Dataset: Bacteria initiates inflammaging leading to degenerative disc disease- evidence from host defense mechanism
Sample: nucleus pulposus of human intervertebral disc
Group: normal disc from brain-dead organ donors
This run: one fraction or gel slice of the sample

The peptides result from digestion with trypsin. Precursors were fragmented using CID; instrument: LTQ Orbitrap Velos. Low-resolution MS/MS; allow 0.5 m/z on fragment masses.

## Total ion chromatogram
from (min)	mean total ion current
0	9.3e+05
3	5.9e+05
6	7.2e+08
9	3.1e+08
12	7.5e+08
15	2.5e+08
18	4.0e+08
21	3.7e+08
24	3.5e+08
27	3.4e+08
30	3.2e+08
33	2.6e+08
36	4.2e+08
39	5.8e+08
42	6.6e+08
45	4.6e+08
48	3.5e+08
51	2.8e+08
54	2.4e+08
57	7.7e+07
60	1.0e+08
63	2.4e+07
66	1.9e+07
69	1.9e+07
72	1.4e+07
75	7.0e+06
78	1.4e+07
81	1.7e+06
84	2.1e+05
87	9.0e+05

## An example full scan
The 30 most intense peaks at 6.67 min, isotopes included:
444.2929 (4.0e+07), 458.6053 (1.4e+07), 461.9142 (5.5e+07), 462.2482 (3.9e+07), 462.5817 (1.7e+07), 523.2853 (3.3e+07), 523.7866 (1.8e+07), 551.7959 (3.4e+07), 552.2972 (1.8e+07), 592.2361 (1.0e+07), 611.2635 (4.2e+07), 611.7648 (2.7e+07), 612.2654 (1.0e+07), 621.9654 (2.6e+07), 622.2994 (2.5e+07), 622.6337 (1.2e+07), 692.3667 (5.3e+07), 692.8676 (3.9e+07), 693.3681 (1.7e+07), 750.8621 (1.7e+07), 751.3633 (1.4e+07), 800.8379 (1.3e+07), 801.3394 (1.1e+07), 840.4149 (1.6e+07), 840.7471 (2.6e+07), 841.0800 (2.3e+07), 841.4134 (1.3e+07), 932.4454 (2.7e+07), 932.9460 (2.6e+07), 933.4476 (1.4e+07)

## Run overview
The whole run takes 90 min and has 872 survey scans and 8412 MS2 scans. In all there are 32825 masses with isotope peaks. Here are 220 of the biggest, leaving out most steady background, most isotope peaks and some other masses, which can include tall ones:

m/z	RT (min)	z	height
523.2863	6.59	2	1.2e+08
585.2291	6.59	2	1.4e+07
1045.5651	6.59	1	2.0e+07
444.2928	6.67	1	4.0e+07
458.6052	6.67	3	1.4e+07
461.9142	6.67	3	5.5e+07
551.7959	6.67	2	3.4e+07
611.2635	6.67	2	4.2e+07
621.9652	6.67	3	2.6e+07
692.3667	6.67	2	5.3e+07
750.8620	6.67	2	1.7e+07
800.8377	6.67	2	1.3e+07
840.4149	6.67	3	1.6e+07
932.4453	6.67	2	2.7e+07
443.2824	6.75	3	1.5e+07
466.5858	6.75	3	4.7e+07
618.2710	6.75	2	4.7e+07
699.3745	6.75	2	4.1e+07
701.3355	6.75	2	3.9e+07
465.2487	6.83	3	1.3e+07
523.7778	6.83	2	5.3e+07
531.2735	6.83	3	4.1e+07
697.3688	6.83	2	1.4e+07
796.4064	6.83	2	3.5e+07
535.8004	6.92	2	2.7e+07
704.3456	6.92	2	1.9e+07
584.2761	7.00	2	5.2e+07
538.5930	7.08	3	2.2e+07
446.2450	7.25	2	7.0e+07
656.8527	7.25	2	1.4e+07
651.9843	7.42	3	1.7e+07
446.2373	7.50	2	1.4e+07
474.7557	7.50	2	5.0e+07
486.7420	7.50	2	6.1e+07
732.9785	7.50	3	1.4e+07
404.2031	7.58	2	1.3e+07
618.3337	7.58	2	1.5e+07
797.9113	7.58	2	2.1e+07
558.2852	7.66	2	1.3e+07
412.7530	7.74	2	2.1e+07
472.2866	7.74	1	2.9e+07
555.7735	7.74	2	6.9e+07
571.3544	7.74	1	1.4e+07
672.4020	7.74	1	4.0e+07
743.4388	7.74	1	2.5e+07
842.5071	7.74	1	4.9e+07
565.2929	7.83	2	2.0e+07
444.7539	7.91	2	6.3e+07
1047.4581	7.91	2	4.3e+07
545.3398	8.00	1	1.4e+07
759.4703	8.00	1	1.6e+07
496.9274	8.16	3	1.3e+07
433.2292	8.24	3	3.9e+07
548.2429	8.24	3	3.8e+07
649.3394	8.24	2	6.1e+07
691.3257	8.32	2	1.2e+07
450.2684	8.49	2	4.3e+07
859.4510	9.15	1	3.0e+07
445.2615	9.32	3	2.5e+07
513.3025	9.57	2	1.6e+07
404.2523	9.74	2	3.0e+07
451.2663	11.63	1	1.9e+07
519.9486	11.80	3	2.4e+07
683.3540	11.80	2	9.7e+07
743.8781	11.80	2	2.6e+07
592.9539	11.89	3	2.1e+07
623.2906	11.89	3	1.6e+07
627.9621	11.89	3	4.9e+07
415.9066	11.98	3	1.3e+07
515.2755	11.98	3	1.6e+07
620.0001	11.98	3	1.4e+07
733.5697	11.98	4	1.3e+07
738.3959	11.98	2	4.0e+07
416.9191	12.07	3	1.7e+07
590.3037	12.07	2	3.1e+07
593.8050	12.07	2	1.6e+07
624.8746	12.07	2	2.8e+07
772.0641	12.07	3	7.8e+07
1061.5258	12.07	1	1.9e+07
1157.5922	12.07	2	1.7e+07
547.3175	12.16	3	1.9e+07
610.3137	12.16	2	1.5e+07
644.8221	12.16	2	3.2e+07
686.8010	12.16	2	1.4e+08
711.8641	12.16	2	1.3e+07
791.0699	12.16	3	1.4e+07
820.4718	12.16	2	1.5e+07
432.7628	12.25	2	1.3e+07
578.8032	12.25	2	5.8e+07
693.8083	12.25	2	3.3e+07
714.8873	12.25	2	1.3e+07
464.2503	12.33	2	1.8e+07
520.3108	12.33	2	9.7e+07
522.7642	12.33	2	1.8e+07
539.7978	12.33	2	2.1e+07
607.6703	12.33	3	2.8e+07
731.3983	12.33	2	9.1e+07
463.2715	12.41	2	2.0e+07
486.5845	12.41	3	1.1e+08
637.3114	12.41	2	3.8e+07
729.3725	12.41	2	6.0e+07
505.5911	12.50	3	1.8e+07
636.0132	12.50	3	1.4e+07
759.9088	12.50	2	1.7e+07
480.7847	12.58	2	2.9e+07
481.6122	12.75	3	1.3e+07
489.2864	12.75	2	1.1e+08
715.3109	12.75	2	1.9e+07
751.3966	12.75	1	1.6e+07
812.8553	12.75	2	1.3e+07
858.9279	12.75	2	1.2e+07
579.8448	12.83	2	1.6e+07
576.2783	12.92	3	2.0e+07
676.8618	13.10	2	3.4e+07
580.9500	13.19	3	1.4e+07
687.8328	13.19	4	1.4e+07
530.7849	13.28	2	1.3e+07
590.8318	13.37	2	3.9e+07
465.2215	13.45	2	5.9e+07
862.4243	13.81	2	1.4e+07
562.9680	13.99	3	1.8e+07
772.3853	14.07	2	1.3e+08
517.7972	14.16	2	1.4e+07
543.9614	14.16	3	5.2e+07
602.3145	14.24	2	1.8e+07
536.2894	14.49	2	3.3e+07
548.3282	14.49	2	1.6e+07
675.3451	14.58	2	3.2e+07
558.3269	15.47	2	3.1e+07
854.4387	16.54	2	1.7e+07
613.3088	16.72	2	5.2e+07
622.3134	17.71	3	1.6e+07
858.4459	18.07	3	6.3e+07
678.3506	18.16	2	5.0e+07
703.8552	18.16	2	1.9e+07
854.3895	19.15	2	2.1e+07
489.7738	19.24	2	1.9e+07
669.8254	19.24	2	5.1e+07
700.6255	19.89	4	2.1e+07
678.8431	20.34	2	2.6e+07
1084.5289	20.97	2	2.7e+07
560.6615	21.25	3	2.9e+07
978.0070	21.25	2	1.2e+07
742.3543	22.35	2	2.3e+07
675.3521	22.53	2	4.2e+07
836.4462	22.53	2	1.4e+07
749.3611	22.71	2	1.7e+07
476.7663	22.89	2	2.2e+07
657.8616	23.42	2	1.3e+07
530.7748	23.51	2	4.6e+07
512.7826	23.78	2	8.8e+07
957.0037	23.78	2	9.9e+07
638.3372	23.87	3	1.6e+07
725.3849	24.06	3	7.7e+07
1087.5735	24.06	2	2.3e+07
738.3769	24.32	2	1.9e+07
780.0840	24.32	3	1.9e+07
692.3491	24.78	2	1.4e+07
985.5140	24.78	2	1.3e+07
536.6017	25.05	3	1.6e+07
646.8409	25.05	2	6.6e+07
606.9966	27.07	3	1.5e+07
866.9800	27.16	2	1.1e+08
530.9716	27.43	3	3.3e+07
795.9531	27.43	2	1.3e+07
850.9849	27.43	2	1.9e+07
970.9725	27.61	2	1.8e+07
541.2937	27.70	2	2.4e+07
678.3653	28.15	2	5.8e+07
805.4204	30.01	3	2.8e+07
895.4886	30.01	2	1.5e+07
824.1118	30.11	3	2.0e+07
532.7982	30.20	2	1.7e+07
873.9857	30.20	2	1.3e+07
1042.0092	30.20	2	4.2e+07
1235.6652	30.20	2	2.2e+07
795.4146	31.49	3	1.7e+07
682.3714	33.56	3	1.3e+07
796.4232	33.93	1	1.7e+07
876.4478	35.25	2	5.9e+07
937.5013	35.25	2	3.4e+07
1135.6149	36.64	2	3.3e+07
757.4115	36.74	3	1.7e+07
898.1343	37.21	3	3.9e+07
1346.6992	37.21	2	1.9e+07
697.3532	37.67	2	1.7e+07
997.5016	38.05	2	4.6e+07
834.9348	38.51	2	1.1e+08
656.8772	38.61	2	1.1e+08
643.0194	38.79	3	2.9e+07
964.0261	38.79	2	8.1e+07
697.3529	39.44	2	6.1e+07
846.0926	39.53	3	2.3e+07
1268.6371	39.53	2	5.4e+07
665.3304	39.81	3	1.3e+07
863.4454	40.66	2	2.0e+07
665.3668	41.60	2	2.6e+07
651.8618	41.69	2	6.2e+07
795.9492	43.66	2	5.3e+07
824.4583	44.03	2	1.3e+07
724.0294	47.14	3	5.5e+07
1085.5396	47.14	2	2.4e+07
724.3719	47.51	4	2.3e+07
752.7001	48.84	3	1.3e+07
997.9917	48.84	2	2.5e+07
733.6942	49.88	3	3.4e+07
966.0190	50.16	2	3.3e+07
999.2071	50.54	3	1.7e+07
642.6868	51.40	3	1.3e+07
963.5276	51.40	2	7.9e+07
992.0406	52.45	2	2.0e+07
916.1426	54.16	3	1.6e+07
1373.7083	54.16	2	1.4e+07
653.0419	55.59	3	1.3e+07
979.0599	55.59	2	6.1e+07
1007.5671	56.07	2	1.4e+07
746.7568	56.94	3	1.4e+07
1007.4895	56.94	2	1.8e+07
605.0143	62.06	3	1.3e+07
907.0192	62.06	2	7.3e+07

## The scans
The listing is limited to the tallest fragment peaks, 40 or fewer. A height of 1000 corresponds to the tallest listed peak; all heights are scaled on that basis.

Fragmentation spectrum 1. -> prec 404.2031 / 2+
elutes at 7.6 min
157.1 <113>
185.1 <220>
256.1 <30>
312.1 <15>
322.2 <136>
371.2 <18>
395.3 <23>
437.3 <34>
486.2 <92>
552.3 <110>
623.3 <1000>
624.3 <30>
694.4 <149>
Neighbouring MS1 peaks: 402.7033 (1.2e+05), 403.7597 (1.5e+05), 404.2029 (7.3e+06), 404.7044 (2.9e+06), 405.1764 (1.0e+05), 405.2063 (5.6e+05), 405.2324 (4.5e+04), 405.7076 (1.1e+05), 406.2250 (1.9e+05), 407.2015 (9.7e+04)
Sequences that fit:
#1 LAADDFR	high
Fragment assignments:
157.1 <113> = a2 or y1-H2O
185.1 <220> = b2
256.1 <30> = b3
312.1 <15> = unassigned
322.2 <136> = y2
371.2 <18> = b4
395.3 <23> = parent-H2O(2+)
437.3 <34> = y3
486.2 <92> = b5
552.3 <110> = y4
623.3 <1000> = y5
624.3 <30> = y5 M+1
694.4 <149> = y6

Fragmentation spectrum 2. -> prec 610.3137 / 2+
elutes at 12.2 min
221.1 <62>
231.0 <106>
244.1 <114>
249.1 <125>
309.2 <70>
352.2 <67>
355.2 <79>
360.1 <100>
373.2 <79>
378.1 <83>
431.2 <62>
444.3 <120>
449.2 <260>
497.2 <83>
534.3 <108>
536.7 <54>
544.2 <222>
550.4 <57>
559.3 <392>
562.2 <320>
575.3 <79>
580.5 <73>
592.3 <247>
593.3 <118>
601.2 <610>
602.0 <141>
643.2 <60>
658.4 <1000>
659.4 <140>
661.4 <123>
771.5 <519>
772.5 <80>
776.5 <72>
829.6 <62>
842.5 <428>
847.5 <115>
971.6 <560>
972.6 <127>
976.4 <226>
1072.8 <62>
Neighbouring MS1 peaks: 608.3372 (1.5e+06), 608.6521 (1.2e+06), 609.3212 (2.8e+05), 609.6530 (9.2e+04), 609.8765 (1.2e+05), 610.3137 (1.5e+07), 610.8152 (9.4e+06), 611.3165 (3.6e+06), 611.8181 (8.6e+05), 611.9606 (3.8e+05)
Sequences that fit:
#1 FTEAIVDAEPK	high
Fragment assignments:
221.1 <62> = a2
231.0 <106> = b2-H2O
244.1 <114> = y2
249.1 <125> = b2
309.2 <70> = unassigned
352.2 <67> = unassigned
355.2 <79> = y3-H2O
360.1 <100> = b3-H2O
373.2 <79> = y3
378.1 <83> = b3
431.2 <62> = b4-H2O
444.3 <120> = y4
449.2 <260> = b4
497.2 <83> = unassigned
534.3 <108> = a5
536.7 <54> = y10(2+)
544.2 <222> = unassigned
550.4 <57> = unassigned
559.3 <392> = y5
562.2 <320> = b5
575.3 <79> = unassigned
580.5 <73> = unassigned
592.3 <247> = unassigned
593.3 <118> = unassigned
601.2 <610> = parent-H2O(2+)
602.0 <141> = unassigned
643.2 <60> = b6-H2O
658.4 <1000> = y6
659.4 <140> = y6 M+1
661.4 <123> = b6
771.5 <519> = y7
772.5 <80> = y7 M+1
776.5 <72> = b7
829.6 <62> = b8-H2O
842.5 <428> = y8
847.5 <115> = b8
971.6 <560> = y9
972.6 <127> = y9 M+1
976.4 <226> = b9
1072.8 <62> = y10

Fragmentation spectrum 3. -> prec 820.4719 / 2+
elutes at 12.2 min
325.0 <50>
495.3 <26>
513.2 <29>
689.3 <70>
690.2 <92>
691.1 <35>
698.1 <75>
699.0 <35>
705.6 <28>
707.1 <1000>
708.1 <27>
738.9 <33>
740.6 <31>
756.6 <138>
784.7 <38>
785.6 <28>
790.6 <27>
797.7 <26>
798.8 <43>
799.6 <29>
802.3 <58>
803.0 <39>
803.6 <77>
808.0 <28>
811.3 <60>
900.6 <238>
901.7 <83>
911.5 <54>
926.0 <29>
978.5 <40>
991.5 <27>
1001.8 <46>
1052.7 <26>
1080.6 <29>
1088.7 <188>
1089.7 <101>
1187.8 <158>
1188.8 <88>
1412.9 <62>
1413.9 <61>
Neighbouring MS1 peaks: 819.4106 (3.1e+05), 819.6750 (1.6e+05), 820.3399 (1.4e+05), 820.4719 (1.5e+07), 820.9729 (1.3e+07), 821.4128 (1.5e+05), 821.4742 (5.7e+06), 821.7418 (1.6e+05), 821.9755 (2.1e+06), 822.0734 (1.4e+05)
Sequences that fit:
#1 KVPQVSTPTLVEVSR	high
Fragment assignments:
325.0 <50> = unassigned
495.3 <26> = unassigned
513.2 <29> = unassigned
689.3 <70> = unassigned
690.2 <92> = b13(2+)
691.1 <35> = unassigned
698.1 <75> = unassigned
699.0 <35> = unassigned
705.6 <28> = unassigned
707.1 <1000> = y13(2+)
708.1 <27> = unassigned
738.9 <33> = unassigned
740.6 <31> = b7
756.6 <138> = y14(2+)
784.7 <38> = unassigned
785.6 <28> = unassigned
790.6 <27> = unassigned
797.7 <26> = unassigned
798.8 <43> = unassigned
799.6 <29> = unassigned
802.3 <58> = unassigned
803.0 <39> = unassigned
803.6 <77> = y7
808.0 <28> = unassigned
811.3 <60> = unassigned
900.6 <238> = y8
901.7 <83> = y8 M+1
911.5 <54> = unassigned
926.0 <29> = unassigned
978.5 <40> = unassigned
991.5 <27> = unassigned
1001.8 <46> = y9
1052.7 <26> = unassigned
1080.6 <29> = unassigned
1088.7 <188> = y10
1089.7 <101> = y10 M+1
1187.8 <158> = y11
1188.8 <88> = y11 M+1
1412.9 <62> = y13
1413.9 <61> = y13 M+1

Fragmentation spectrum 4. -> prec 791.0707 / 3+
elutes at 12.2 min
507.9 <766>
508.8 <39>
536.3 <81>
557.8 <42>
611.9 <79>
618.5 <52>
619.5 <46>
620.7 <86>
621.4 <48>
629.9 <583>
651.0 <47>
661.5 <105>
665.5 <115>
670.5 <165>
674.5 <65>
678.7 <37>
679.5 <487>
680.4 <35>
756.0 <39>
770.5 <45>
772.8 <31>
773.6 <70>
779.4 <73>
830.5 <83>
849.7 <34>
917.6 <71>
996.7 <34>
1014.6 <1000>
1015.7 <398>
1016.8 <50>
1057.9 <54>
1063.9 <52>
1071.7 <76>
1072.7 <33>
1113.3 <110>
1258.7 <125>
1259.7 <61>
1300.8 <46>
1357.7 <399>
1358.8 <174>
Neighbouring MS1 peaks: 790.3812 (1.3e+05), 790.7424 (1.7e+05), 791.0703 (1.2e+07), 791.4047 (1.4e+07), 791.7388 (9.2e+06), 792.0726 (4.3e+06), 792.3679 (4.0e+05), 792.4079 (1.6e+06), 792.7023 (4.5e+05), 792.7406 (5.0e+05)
Sequences that fit:
#1 (cam)-VTTVASHTSDSDVPSGVTEVVVK	very low
Fragment assignments:
507.9 <766> = y10(2+)
508.8 <39> = unassigned
536.3 <81> = unassigned
557.8 <42> = unassigned
611.9 <79> = unassigned
618.5 <52> = unassigned
619.5 <46> = unassigned
620.7 <86> = b12-H2O(2+)
621.4 <48> = unassigned
629.9 <583> = b12(2+)
651.0 <47> = unassigned
661.5 <105> = unassigned
665.5 <115> = unassigned
670.5 <165> = b13-H2O(2+)
674.5 <65> = y6
678.7 <37> = unassigned
679.5 <487> = b13(2+)
680.4 <35> = unassigned
756.0 <39> = unassigned
770.5 <45> = unassigned
772.8 <31> = unassigned
773.6 <70> = y7
779.4 <73> = unassigned
830.5 <83> = y8
849.7 <34> = b17(2+)
917.6 <71> = y9
996.7 <34> = y10-H2O
1014.6 <1000> = y10
1015.7 <398> = y10 M+1
1016.8 <50> = unassigned
1057.9 <54> = y21(2+)
1063.9 <52> = b21(2+)
1071.7 <76> = unassigned
1072.7 <33> = unassigned
1113.3 <110> = b22(2+)
1258.7 <125> = b12
1259.7 <61> = b12 M+1
1300.8 <46> = unassigned
1357.7 <399> = b13
1358.8 <174> = b13 M+1

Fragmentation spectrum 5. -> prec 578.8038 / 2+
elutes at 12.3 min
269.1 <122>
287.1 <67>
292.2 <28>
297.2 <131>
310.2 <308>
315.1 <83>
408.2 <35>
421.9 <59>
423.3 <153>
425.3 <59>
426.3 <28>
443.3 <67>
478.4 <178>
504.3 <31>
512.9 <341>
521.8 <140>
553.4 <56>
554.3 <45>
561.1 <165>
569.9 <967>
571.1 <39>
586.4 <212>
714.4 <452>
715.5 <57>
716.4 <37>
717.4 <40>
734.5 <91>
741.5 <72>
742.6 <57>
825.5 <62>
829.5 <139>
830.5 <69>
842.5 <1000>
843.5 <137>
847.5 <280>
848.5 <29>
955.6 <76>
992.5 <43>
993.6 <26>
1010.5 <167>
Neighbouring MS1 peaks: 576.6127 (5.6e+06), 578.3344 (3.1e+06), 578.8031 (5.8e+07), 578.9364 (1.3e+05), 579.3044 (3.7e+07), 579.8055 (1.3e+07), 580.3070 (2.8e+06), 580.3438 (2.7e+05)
Sequences that fit:
#1 GGSIQQYIYK	high
Fragment assignments:
269.1 <122> = unassigned
287.1 <67> = a4
292.2 <28> = y2-H2O
297.2 <131> = b4-H2O
310.2 <308> = y2
315.1 <83> = b4
408.2 <35> = unassigned
421.9 <59> = y6(2+)
423.3 <153> = y3
425.3 <59> = b5-H2O
426.3 <28> = unassigned
443.3 <67> = b5
478.4 <178> = y7(2+)
504.3 <31> = unassigned
512.9 <341> = y8-H2O(2+)
521.8 <140> = y8(2+)
553.4 <56> = b6-H2O
554.3 <45> = unassigned
561.1 <165> = unassigned
569.9 <967> = parent-H2O(2+)
571.1 <39> = unassigned
586.4 <212> = y4
714.4 <452> = y5
715.5 <57> = y5 M+1
716.4 <37> = unassigned
717.4 <40> = b7-NH3
734.5 <91> = b7
741.5 <72> = unassigned
742.6 <57> = unassigned
825.5 <62> = y6-NH3
829.5 <139> = b8-H2O
830.5 <69> = unassigned
842.5 <1000> = y6
843.5 <137> = y6 M+1
847.5 <280> = b8
848.5 <29> = b8 M+1
955.6 <76> = y7
992.5 <43> = b9-H2O
993.6 <26> = unassigned
1010.5 <167> = b9

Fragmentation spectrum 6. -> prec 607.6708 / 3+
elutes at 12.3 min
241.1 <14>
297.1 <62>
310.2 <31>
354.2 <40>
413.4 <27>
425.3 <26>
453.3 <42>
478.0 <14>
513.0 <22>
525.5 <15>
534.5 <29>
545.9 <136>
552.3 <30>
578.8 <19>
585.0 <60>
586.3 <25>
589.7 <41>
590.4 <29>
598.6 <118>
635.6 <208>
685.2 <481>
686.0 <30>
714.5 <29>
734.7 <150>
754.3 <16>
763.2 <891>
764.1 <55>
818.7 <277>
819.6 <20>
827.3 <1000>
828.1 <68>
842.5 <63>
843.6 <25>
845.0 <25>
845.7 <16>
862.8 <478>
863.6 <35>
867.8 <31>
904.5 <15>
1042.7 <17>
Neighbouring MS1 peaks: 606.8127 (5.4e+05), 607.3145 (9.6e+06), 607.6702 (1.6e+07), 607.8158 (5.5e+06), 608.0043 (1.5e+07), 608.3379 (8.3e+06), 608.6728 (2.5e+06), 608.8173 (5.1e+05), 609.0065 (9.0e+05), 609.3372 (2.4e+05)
Sequences that fit:
#1 PAQGVVTTLENVSPPRR	high
Fragment assignments:
241.1 <14> = unassigned
297.1 <62> = b3
310.2 <31> = unassigned
354.2 <40> = b4
413.4 <27> = y7(2+)
425.3 <26> = unassigned
453.3 <42> = b5
478.0 <14> = unassigned
513.0 <22> = unassigned
525.5 <15> = unassigned
534.5 <29> = y9(2+)
545.9 <136> = y15-H2O(3+)
552.3 <30> = b6
578.8 <19> = unassigned
585.0 <60> = y10(2+)
586.3 <25> = unassigned
589.7 <41> = unassigned
590.4 <29> = unassigned
598.6 <118> = unassigned
635.6 <208> = y11(2+)
685.2 <481> = y12(2+)
686.0 <30> = unassigned
714.5 <29> = unassigned
734.7 <150> = y13(2+)
754.3 <16> = unassigned
763.2 <891> = y14(2+)
764.1 <55> = unassigned
818.7 <277> = y15-NH3(2+)
819.6 <20> = unassigned
827.3 <1000> = y15(2+)
828.1 <68> = unassigned
842.5 <63> = unassigned
843.6 <25> = unassigned
845.0 <25> = unassigned
845.7 <16> = unassigned
862.8 <478> = y16(2+)
863.6 <35> = unassigned
867.8 <31> = unassigned
904.5 <15> = unassigned
1042.7 <17> = unassigned

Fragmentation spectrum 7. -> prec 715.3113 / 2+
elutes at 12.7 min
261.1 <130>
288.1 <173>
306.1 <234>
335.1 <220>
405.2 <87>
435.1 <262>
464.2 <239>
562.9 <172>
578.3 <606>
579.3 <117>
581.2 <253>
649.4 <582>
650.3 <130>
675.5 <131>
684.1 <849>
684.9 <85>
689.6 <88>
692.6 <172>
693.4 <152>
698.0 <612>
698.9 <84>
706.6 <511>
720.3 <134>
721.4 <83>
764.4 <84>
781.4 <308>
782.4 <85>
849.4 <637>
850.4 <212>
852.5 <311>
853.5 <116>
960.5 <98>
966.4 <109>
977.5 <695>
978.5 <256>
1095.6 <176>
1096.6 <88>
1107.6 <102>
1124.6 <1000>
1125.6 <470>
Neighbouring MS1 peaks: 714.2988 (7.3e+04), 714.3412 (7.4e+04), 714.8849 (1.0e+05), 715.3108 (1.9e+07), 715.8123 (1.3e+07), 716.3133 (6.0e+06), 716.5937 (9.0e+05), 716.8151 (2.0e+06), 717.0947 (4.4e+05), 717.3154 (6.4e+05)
Sequences that fit:
#1 (cam)-FTFQEAANEC(cam)R	medium
Fragment assignments:
261.1 <130> = unassigned
288.1 <173> = unassigned
306.1 <234> = b2
335.1 <220> = y2
405.2 <87> = unassigned
435.1 <262> = unassigned
464.2 <239> = y3
562.9 <172> = y9(2+)
578.3 <606> = y4
579.3 <117> = y4 M+1
581.2 <253> = b4
649.4 <582> = y5
650.3 <130> = y5 M+1
675.5 <131> = unassigned
684.1 <849> = unassigned
684.9 <85> = unassigned
689.6 <88> = unassigned
692.6 <172> = unassigned
693.4 <152> = unassigned
698.0 <612> = unassigned
698.9 <84> = unassigned
706.6 <511> = parent-H2O(2+)
720.3 <134> = y6
721.4 <83> = unassigned
764.4 <84> = b6-NH3
781.4 <308> = b6
782.4 <85> = b6 M+1
849.4 <637> = y7
850.4 <212> = y7 M+1
852.5 <311> = b7
853.5 <116> = b7 M+1
960.5 <98> = y8-NH3
966.4 <109> = b8
977.5 <695> = y8
978.5 <256> = y8 M+1
1095.6 <176> = b9
1096.6 <88> = b9 M+1
1107.6 <102> = y9-NH3
1124.6 <1000> = y9
1125.6 <470> = y9 M+1

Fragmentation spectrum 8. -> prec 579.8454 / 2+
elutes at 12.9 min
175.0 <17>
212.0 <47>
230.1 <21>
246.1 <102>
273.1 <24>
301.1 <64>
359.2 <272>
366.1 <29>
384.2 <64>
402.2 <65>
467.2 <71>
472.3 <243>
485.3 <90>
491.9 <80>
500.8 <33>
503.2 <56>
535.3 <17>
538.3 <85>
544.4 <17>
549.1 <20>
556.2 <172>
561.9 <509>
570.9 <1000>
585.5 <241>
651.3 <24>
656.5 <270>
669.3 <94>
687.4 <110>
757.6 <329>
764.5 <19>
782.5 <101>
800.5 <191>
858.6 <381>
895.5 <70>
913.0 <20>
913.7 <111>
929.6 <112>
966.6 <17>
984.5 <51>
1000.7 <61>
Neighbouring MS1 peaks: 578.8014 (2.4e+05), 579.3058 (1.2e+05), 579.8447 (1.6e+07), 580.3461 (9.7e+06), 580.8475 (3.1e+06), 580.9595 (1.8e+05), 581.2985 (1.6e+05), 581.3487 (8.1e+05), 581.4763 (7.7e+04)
Sequences that fit:
#1 ASAATTAILIAR	high
Fragment assignments:
175.0 <17> = unassigned
212.0 <47> = b3-H2O
230.1 <21> = b3
246.1 <102> = y2
273.1 <24> = a4
301.1 <64> = b4
359.2 <272> = y3
366.1 <29> = unassigned
384.2 <64> = b5-H2O
402.2 <65> = b5
467.2 <71> = unassigned
472.3 <243> = y4
485.3 <90> = b6-H2O
491.9 <80> = y10-H2O(2+)
500.8 <33> = y10(2+)
503.2 <56> = b6
535.3 <17> = unassigned
538.3 <85> = unassigned
544.4 <17> = unassigned
549.1 <20> = unassigned
556.2 <172> = b7-H2O
561.9 <509> = unassigned
570.9 <1000> = parent-H2O(2+)
585.5 <241> = y5
651.3 <24> = unassigned
656.5 <270> = y6
669.3 <94> = b8-H2O
687.4 <110> = b8
757.6 <329> = y7
764.5 <19> = unassigned
782.5 <101> = b9-H2O
800.5 <191> = b9
858.6 <381> = y8
895.5 <70> = b10-H2O
913.0 <20> = unassigned
913.7 <111> = b10
929.6 <112> = y9
966.6 <17> = b11-H2O
984.5 <51> = b11
1000.7 <61> = y10

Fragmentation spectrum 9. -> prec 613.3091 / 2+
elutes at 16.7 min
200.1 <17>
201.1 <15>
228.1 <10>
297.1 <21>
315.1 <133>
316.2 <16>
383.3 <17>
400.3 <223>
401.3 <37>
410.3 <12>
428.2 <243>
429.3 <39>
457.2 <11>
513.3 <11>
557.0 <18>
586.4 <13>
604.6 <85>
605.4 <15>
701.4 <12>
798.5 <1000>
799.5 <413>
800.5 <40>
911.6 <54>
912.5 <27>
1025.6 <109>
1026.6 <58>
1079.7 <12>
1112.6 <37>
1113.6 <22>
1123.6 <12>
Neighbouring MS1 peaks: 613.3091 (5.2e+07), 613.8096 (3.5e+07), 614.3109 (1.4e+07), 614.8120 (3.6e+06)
Sequences that fit:
#1 ISNIPDEYFK	high
Fragment assignments:
200.1 <17> = unassigned
201.1 <15> = unassigned
228.1 <10> = unassigned
297.1 <21> = b3-H2O
315.1 <133> = b3
316.2 <16> = unassigned
383.3 <17> = unassigned
400.3 <223> = unassigned
401.3 <37> = unassigned
410.3 <12> = b4-H2O
428.2 <243> = b4
429.3 <39> = b4 M+1
457.2 <11> = unassigned
513.3 <11> = unassigned
557.0 <18> = unassigned
586.4 <13> = y4
604.6 <85> = parent-H2O(2+)
605.4 <15> = unassigned
701.4 <12> = unassigned
798.5 <1000> = y6
799.5 <413> = y6 M+1
800.5 <40> = unassigned
911.6 <54> = y7
912.5 <27> = y7 M+1
1025.6 <109> = y8
1026.6 <58> = y8 M+1
1079.7 <12> = unassigned
1112.6 <37> = y9
1113.6 <22> = y9 M+1
1123.6 <12> = unassigned

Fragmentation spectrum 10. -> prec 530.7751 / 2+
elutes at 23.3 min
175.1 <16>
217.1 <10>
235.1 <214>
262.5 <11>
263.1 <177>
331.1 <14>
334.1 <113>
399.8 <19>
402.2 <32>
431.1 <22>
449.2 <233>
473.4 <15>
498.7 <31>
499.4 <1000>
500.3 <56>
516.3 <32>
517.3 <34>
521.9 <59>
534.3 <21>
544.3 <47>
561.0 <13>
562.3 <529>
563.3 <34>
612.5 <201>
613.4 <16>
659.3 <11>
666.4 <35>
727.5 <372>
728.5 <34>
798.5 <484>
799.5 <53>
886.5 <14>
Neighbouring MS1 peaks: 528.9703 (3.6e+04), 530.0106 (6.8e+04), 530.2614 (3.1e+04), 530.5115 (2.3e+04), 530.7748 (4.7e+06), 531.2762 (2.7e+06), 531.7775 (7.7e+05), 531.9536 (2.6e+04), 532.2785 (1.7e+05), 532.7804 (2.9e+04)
Sequences that fit:
#1 DFADIPNLR	high
Fragment assignments:
175.1 <16> = y1
217.1 <10> = unassigned
235.1 <214> = a2
262.5 <11> = unassigned
263.1 <177> = b2
331.1 <14> = unassigned
334.1 <113> = b3
399.8 <19> = unassigned
402.2 <32> = y3
431.1 <22> = b4-H2O
449.2 <233> = b4
473.4 <15> = unassigned
498.7 <31> = unassigned
499.4 <1000> = y4
500.3 <56> = y4 M+1
516.3 <32> = unassigned
517.3 <34> = unassigned
521.9 <59> = parent-H2O(2+)
534.3 <21> = a5
544.3 <47> = b5-H2O
561.0 <13> = unassigned
562.3 <529> = b5
563.3 <34> = b5 M+1
612.5 <201> = y5
613.4 <16> = y5 M+1
659.3 <11> = b6
666.4 <35> = unassigned
727.5 <372> = y6
728.5 <34> = y6 M+1
798.5 <484> = y7
799.5 <53> = y7 M+1
886.5 <14> = b8

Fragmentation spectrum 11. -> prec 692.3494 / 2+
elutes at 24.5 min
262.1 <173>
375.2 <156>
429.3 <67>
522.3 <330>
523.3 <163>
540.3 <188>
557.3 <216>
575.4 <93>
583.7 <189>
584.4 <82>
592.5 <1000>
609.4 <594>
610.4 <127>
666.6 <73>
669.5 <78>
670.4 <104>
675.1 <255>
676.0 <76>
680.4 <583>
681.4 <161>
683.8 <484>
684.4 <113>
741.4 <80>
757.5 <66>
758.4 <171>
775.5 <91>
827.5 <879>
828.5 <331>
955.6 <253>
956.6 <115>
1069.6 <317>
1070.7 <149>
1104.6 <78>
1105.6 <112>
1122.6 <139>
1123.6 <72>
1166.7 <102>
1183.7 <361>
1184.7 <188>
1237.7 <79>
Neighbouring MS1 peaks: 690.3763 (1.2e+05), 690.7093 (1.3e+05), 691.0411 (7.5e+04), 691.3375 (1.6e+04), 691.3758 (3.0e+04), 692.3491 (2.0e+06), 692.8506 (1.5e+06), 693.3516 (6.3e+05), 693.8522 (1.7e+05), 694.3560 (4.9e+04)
Sequences that fit:
#1 SLNNQFASFIDK	high
Fragment assignments:
262.1 <173> = y2
375.2 <156> = y3
429.3 <67> = b4
522.3 <330> = y4
523.3 <163> = unassigned
540.3 <188> = b5-NH3
557.3 <216> = b5
575.4 <93> = unassigned
583.7 <189> = unassigned
584.4 <82> = unassigned
592.5 <1000> = y10(2+)
609.4 <594> = y5
610.4 <127> = y5 M+1
666.6 <73> = unassigned
669.5 <78> = unassigned
670.4 <104> = unassigned
675.1 <255> = unassigned
676.0 <76> = unassigned
680.4 <583> = y6
681.4 <161> = y6 M+1
683.8 <484> = parent-H2O(2+)
684.4 <113> = unassigned
741.4 <80> = unassigned
757.5 <66> = b7-H2O
758.4 <171> = b7-NH3
775.5 <91> = b7
827.5 <879> = y7
828.5 <331> = y7 M+1
955.6 <253> = y8
956.6 <115> = y8 M+1
1069.6 <317> = y9
1070.7 <149> = y9 M+1
1104.6 <78> = b10-H2O
1105.6 <112> = b10-NH3
1122.6 <139> = b10
1123.6 <72> = b10 M+1
1166.7 <102> = y10-NH3
1183.7 <361> = y10
1184.7 <188> = y10 M+1
1237.7 <79> = b11

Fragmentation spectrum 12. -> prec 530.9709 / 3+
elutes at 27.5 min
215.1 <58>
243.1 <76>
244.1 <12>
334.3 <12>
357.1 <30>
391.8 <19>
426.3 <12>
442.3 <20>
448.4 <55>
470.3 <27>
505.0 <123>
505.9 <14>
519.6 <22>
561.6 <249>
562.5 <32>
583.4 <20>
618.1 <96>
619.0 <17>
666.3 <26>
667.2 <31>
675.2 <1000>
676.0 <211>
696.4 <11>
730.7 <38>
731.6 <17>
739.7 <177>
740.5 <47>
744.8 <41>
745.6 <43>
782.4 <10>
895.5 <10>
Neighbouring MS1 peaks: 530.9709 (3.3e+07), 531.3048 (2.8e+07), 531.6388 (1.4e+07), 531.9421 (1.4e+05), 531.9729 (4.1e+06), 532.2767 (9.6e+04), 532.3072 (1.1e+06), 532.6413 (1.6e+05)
Sequences that fit:
#1 LENLLLLDLQHNR	high
Fragment assignments:
215.1 <58> = a2
243.1 <76> = b2
244.1 <12> = unassigned
334.3 <12> = unassigned
357.1 <30> = b3
391.8 <19> = unassigned
426.3 <12> = unassigned
442.3 <20> = unassigned
448.4 <55> = y7(2+)
470.3 <27> = b4
505.0 <123> = y8(2+)
505.9 <14> = unassigned
519.6 <22> = b9(2+)
561.6 <249> = y9(2+)
562.5 <32> = unassigned
583.4 <20> = unassigned
618.1 <96> = y10(2+)
619.0 <17> = unassigned
666.3 <26> = unassigned
667.2 <31> = y5
675.2 <1000> = y11(2+)
676.0 <211> = unassigned
696.4 <11> = b6
730.7 <38> = unassigned
731.6 <17> = unassigned
739.7 <177> = y12(2+)
740.5 <47> = unassigned
744.8 <41> = unassigned
745.6 <43> = unassigned
782.4 <10> = y6
895.5 <10> = y7

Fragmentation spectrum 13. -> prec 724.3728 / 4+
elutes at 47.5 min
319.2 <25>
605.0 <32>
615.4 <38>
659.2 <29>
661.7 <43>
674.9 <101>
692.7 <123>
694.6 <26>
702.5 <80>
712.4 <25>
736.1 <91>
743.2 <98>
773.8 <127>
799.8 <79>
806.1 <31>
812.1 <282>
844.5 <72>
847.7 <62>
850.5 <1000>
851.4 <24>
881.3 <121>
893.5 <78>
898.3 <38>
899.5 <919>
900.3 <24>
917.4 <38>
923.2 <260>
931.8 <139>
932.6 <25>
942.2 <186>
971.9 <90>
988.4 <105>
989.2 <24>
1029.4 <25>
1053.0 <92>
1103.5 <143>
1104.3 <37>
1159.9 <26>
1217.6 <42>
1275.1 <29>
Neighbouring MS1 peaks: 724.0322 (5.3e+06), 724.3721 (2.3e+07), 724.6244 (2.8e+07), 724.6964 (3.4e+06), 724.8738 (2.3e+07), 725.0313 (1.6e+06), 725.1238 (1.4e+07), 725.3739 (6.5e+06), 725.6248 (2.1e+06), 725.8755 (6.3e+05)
Sequences that fit:
#1 AGAFDDLTELTYLYLDHNKVTELPR	high
Fragment assignments:
319.2 <25> = a4
605.0 <32> = y10(2+)
615.4 <38> = y5
659.2 <29> = y16(3+)
661.7 <43> = unassigned
674.9 <101> = unassigned
692.7 <123> = unassigned
694.6 <26> = unassigned
702.5 <80> = unassigned
712.4 <25> = unassigned
736.1 <91> = y18(3+)
743.2 <98> = y12(2+)
773.8 <127> = y19(3+)
799.8 <79> = y13(2+)
806.1 <31> = unassigned
812.1 <282> = y20(3+)
844.5 <72> = unassigned
847.7 <62> = unassigned
850.5 <1000> = y21(3+)
851.4 <24> = unassigned
881.3 <121> = y14(2+)
893.5 <78> = unassigned
898.3 <38> = unassigned
899.5 <919> = y22(3+)
900.3 <24> = unassigned
917.4 <38> = unassigned
923.2 <260> = y23(3+) or y15-NH3(2+)
931.8 <139> = y15(2+)
932.6 <25> = unassigned
942.2 <186> = y24(3+)
971.9 <90> = unassigned
988.4 <105> = y16(2+)
989.2 <24> = unassigned
1029.4 <25> = unassigned
1053.0 <92> = y17(2+)
1103.5 <143> = y18(2+)
1104.3 <37> = unassigned
1159.9 <26> = y19(2+)
1217.6 <42> = unassigned
1275.1 <29> = unassigned

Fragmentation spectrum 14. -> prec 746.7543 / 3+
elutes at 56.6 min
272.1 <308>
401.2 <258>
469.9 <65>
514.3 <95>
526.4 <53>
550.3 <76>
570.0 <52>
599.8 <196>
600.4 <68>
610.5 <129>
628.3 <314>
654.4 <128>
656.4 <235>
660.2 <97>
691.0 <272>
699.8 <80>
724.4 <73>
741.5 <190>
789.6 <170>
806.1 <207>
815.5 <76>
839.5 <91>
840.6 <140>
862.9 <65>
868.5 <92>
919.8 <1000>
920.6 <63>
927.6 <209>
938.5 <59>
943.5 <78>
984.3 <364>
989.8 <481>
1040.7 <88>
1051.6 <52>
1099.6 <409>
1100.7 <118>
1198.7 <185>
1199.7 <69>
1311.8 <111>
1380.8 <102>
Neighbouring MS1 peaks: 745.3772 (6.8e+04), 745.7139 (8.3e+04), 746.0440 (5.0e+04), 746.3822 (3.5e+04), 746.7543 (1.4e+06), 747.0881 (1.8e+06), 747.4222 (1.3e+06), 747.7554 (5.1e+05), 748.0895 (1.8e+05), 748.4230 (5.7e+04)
Sequences that fit:
#1 FLPSEQIQGVVISVINLEPR	high
Fragment assignments:
272.1 <308> = y2
401.2 <258> = y3
469.9 <65> = unassigned
514.3 <95> = y4
526.4 <53> = unassigned
550.3 <76> = b10(2+)
570.0 <52> = unassigned
599.8 <196> = b11(2+)
600.4 <68> = unassigned
610.5 <129> = unassigned
628.3 <314> = y5
654.4 <128> = unassigned
656.4 <235> = b12(2+)
660.2 <97> = unassigned
691.0 <272> = b13-H2O(2+)
699.8 <80> = b13(2+)
724.4 <73> = y6-NH3
741.5 <190> = y6
789.6 <170> = unassigned
806.1 <207> = b15(2+)
815.5 <76> = b7
839.5 <91> = unassigned
840.6 <140> = y7
862.9 <65> = b16(2+)
868.5 <92> = unassigned
919.8 <1000> = b17(2+)
920.6 <63> = unassigned
927.6 <209> = y8
938.5 <59> = unassigned
943.5 <78> = b8
984.3 <364> = b18(2+)
989.8 <481> = y18(2+)
1040.7 <88> = y9
1051.6 <52> = unassigned
1099.6 <409> = b10
1100.7 <118> = b10 M+1
1198.7 <185> = b11
1199.7 <69> = b11 M+1
1311.8 <111> = b12
1380.8 <102> = b13-H2O

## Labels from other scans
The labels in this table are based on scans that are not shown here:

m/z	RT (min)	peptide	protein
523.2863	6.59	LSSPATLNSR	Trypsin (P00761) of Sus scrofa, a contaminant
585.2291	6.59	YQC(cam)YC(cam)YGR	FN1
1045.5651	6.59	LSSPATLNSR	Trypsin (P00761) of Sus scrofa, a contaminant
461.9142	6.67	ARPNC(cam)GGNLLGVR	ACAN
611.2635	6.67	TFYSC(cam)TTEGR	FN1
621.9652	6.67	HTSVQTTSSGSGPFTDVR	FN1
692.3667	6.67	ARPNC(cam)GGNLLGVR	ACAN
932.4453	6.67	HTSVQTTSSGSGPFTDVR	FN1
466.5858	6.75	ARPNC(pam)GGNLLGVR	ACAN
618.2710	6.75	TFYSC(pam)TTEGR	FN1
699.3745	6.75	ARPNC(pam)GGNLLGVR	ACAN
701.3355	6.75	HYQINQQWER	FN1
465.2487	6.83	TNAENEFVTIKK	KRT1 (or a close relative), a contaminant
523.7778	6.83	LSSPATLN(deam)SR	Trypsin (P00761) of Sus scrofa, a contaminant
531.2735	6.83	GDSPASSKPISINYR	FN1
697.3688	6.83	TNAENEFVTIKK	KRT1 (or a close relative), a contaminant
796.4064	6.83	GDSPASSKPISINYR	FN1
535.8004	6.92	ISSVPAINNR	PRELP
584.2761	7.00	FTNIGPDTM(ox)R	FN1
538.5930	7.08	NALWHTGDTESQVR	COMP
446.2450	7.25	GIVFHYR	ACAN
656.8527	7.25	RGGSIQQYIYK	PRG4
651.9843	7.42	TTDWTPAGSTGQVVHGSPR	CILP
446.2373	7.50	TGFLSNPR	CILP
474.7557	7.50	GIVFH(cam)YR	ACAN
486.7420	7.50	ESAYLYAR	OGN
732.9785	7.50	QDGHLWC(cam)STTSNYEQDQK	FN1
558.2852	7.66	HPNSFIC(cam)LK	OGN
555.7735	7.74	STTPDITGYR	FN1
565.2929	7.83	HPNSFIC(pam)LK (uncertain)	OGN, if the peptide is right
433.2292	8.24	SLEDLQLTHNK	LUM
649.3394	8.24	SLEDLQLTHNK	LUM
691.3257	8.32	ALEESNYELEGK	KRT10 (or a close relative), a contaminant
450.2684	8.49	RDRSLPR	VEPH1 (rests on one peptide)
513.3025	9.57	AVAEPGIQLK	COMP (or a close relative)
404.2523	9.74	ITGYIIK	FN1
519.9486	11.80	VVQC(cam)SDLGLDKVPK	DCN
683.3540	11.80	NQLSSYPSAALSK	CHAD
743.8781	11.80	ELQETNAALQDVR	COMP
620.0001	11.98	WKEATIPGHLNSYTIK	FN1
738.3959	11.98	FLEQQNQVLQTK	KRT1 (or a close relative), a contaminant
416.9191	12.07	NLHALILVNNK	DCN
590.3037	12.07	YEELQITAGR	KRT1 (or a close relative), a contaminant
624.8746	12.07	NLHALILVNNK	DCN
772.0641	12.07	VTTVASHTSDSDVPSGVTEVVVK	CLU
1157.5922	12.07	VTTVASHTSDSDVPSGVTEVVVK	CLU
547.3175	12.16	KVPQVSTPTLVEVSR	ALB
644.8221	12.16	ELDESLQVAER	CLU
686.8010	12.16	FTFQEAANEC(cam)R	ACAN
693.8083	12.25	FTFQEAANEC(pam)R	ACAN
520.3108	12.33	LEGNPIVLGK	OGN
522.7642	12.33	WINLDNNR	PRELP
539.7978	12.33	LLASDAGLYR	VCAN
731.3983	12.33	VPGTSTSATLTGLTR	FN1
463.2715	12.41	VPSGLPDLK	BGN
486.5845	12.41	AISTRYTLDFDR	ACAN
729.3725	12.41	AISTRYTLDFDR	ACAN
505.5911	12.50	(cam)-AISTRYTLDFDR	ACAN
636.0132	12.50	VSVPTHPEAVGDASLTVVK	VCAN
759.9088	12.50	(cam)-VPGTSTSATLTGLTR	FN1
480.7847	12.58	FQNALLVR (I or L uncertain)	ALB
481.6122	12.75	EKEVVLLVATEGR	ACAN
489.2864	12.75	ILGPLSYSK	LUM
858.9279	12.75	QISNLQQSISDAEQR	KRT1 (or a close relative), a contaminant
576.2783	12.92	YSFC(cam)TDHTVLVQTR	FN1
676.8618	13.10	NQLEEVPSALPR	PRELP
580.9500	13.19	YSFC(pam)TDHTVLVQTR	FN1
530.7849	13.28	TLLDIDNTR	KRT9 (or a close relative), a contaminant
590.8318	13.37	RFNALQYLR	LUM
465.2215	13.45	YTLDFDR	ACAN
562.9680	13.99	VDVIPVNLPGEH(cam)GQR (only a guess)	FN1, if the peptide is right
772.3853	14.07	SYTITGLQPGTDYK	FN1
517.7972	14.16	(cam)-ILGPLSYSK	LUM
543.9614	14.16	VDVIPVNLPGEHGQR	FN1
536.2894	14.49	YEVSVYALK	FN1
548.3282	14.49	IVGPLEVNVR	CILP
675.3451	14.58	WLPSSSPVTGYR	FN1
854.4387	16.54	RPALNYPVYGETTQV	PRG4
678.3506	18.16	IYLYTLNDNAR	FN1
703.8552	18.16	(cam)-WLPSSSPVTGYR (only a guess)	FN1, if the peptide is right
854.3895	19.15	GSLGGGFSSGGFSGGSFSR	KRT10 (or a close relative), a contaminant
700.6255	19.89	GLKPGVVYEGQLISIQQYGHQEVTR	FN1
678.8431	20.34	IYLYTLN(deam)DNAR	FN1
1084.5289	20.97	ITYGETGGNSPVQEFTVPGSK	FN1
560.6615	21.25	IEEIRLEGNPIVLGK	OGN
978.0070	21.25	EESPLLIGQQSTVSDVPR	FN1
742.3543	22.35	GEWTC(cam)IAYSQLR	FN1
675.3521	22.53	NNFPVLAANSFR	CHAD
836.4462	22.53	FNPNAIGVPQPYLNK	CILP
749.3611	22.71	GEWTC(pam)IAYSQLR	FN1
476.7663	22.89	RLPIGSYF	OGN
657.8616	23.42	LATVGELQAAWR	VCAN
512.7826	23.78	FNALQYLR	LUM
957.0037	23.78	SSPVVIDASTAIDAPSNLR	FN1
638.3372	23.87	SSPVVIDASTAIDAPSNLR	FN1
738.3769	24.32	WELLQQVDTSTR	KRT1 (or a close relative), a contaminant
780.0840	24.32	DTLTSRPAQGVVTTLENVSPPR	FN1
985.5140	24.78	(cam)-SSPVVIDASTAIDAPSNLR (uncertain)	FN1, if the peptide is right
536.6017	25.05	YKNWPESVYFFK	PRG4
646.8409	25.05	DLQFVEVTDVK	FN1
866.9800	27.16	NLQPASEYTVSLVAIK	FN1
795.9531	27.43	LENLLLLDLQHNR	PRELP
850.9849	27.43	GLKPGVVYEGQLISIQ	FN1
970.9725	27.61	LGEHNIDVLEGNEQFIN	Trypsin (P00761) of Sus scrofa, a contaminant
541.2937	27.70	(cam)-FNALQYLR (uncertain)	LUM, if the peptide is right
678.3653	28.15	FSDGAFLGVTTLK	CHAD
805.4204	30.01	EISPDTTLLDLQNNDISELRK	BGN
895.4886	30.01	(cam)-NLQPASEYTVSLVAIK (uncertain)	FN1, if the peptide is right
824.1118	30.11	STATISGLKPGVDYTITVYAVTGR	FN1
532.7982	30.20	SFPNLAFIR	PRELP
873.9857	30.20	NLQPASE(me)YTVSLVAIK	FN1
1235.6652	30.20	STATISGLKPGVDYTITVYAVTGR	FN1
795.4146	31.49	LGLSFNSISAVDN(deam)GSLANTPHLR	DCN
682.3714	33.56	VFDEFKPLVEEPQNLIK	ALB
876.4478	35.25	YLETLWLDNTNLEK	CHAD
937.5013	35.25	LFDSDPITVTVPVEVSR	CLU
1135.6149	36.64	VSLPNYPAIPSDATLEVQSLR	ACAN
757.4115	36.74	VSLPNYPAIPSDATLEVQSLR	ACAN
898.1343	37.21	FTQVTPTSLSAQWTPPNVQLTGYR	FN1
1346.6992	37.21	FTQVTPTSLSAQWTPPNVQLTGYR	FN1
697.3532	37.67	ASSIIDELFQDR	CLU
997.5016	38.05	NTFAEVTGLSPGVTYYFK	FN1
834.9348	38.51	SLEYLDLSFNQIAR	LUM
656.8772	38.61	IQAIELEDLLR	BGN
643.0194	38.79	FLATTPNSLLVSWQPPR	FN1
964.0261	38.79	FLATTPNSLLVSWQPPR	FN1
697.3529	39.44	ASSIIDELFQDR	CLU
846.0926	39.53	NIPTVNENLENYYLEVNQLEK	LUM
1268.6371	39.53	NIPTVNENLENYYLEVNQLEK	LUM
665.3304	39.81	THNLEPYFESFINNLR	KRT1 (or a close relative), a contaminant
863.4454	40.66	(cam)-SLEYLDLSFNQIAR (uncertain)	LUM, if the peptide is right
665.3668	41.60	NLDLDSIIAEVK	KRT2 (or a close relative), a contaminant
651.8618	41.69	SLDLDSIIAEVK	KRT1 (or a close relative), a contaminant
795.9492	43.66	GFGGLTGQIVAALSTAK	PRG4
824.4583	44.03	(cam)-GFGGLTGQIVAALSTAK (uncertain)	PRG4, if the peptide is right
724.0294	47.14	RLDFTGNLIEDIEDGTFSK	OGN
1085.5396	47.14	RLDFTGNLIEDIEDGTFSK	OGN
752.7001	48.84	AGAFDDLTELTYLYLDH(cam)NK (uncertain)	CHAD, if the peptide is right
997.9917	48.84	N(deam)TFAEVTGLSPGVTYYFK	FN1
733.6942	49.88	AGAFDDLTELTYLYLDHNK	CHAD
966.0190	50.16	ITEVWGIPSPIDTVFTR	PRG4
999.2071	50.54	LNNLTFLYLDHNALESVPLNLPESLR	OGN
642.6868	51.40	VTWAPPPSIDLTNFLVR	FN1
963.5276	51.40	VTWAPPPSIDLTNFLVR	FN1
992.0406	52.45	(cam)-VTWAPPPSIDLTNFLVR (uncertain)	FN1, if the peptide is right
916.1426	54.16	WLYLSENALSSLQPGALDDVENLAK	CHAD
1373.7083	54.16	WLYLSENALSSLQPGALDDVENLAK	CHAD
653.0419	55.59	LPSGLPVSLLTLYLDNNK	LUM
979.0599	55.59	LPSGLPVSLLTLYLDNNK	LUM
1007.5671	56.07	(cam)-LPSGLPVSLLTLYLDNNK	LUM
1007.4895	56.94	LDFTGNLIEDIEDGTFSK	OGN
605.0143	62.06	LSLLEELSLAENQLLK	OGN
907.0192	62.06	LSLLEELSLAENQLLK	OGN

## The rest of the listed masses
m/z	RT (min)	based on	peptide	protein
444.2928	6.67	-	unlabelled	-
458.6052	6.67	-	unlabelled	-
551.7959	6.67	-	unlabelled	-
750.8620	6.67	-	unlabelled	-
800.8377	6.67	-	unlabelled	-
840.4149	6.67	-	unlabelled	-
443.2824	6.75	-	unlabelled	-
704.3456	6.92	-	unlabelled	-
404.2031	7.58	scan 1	LAADDFR	KRT10 (or a close relative), a contaminant
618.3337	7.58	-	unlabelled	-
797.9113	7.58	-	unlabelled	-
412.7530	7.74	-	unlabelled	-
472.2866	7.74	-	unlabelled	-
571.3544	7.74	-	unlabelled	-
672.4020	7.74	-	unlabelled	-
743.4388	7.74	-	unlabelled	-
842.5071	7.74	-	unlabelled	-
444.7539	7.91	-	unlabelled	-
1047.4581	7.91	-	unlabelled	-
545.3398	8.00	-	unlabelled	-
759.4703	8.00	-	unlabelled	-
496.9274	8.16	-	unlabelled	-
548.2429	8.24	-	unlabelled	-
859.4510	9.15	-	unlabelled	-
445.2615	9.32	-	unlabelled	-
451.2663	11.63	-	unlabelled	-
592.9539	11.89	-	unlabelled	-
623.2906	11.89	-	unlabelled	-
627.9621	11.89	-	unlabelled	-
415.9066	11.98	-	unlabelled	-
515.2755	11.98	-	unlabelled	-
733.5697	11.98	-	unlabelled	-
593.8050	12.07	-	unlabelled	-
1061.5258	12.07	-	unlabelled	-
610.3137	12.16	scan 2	FTEAIVDAEPK	ABI3BP
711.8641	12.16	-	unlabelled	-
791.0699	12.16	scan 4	(cam)-VTTVASHTSDSDVPSGVTEVVVK (only a guess)	CLU, if the peptide is right
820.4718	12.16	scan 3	KVPQVSTPTLVEVSR	ALB
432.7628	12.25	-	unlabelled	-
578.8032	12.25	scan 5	GGSIQQYIYK	PRG4
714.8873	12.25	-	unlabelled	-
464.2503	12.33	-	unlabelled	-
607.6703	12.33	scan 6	PAQGVVTTLENVSPPRR	FN1
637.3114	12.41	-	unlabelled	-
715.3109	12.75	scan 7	(cam)-FTFQEAANEC(cam)R (uncertain)	ACAN, if the peptide is right
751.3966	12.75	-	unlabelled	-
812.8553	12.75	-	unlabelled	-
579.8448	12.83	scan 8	ASAATTAILIAR	SERPINE2
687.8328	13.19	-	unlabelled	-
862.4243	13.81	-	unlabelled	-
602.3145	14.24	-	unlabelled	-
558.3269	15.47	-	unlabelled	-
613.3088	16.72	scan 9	ISNIPDEYFK	LUM
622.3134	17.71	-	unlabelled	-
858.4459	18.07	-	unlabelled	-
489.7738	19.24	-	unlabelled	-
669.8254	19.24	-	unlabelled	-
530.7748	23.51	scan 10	DFADIPNLR	OGN
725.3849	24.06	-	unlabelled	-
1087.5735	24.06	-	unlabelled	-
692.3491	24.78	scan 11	SLNNQFASFIDK	KRT1 (or a close relative), a contaminant
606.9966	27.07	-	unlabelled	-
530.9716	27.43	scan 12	LENLLLLDLQHNR	PRELP
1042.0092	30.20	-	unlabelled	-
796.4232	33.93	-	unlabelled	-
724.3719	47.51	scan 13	AGAFDDLTELTYLYLDHNKVTELPR	CHAD
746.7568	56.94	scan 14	FLPSEQIQGVVISVINLEPR	CILP

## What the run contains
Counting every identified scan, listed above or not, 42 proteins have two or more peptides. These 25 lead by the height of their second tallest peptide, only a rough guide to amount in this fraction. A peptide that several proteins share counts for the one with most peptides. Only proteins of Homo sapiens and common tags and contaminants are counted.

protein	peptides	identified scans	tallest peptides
Trypsin (P00761, Sus scrofa), a common contaminant	7	35	2.5e+08 1.2e+08 1.8e+07
Fibronectin (FN1, P02751)	84	1205	1.3e+08 1.1e+08 9.9e+07
Lumican (LUM, P51884)	17	285	1.2e+08 1.1e+08 1.1e+08
Aggrecan core protein (ACAN, P16112)	15	129	1.4e+08 1.1e+08 7.0e+07
Mimecan (OGN, P20774)	17	211	9.7e+07 7.3e+07 6.1e+07
Clusterin (CLU, P10909)	9	66	7.8e+07 6.1e+07 3.4e+07
Chondroadherin (CHAD, O15335)	14	227	9.7e+07 5.9e+07 5.8e+07
Proteoglycan 4 (PRG4, Q92954)	17	120	5.8e+07 5.3e+07 3.3e+07
Keratin, type II cytoskeletal 1 (KRT1, P04264), a common contaminant	23	72	6.2e+07 4.0e+07 3.1e+07
Prolargin (PRELP, P51888)	13	77	3.4e+07 3.3e+07 2.7e+07
Albumin (ALB, P02768)	18	78	3.2e+07 2.9e+07 1.9e+07
Decorin (DCN, P07585)	11	95	3.1e+07 2.8e+07 2.4e+07
Biglycan (BGN, P21810)	12	94	1.1e+08 2.8e+07 2.0e+07
Cartilage oligomeric matrix protein (COMP, P49747)	8	39	2.6e+07 2.2e+07 1.6e+07
Cartilage intermediate layer protein 1 (CILP, O75339)	15	74	1.7e+07 1.6e+07 1.4e+07
Versican core protein (VCAN, P13611)	6	28	2.1e+07 1.4e+07 1.3e+07
Keratin, type I cytoskeletal 10 (KRT10, P13645), a common contaminant	19	84	2.1e+07 1.3e+07 1.3e+07
Keratin, type II cytoskeletal 2 epidermal (KRT2, P35908), a common contaminant	7	22	2.6e+07 1.2e+07 8.4e+06
Keratin, type I cytoskeletal 9 (KRT9, P35527), a common contaminant	14	44	1.3e+07 1.1e+07 8.3e+06
Fibromodulin (FMOD, Q06828)	5	32	1.9e+07 1.1e+07 5.3e+06
Alpha-1-antitrypsin (SERPINA1, P01009)	5	38	9.3e+06 8.9e+06 7.7e+06
Glia-derived nexin (SERPINE2, P07093)	7	26	1.6e+07 7.6e+06 6.1e+06
Alpha-2-macroglobulin (A2M, P01023)	20	47	6.9e+06 6.7e+06 5.2e+06
Hyaluronan and proteoglycan link protein 1 (HAPLN1, P10915)	13	54	1.0e+07 6.6e+06 6.1e+06
Serine protease HTRA1 (HTRA1, Q92743)	7	26	7.4e+06 6.6e+06 6.5e+06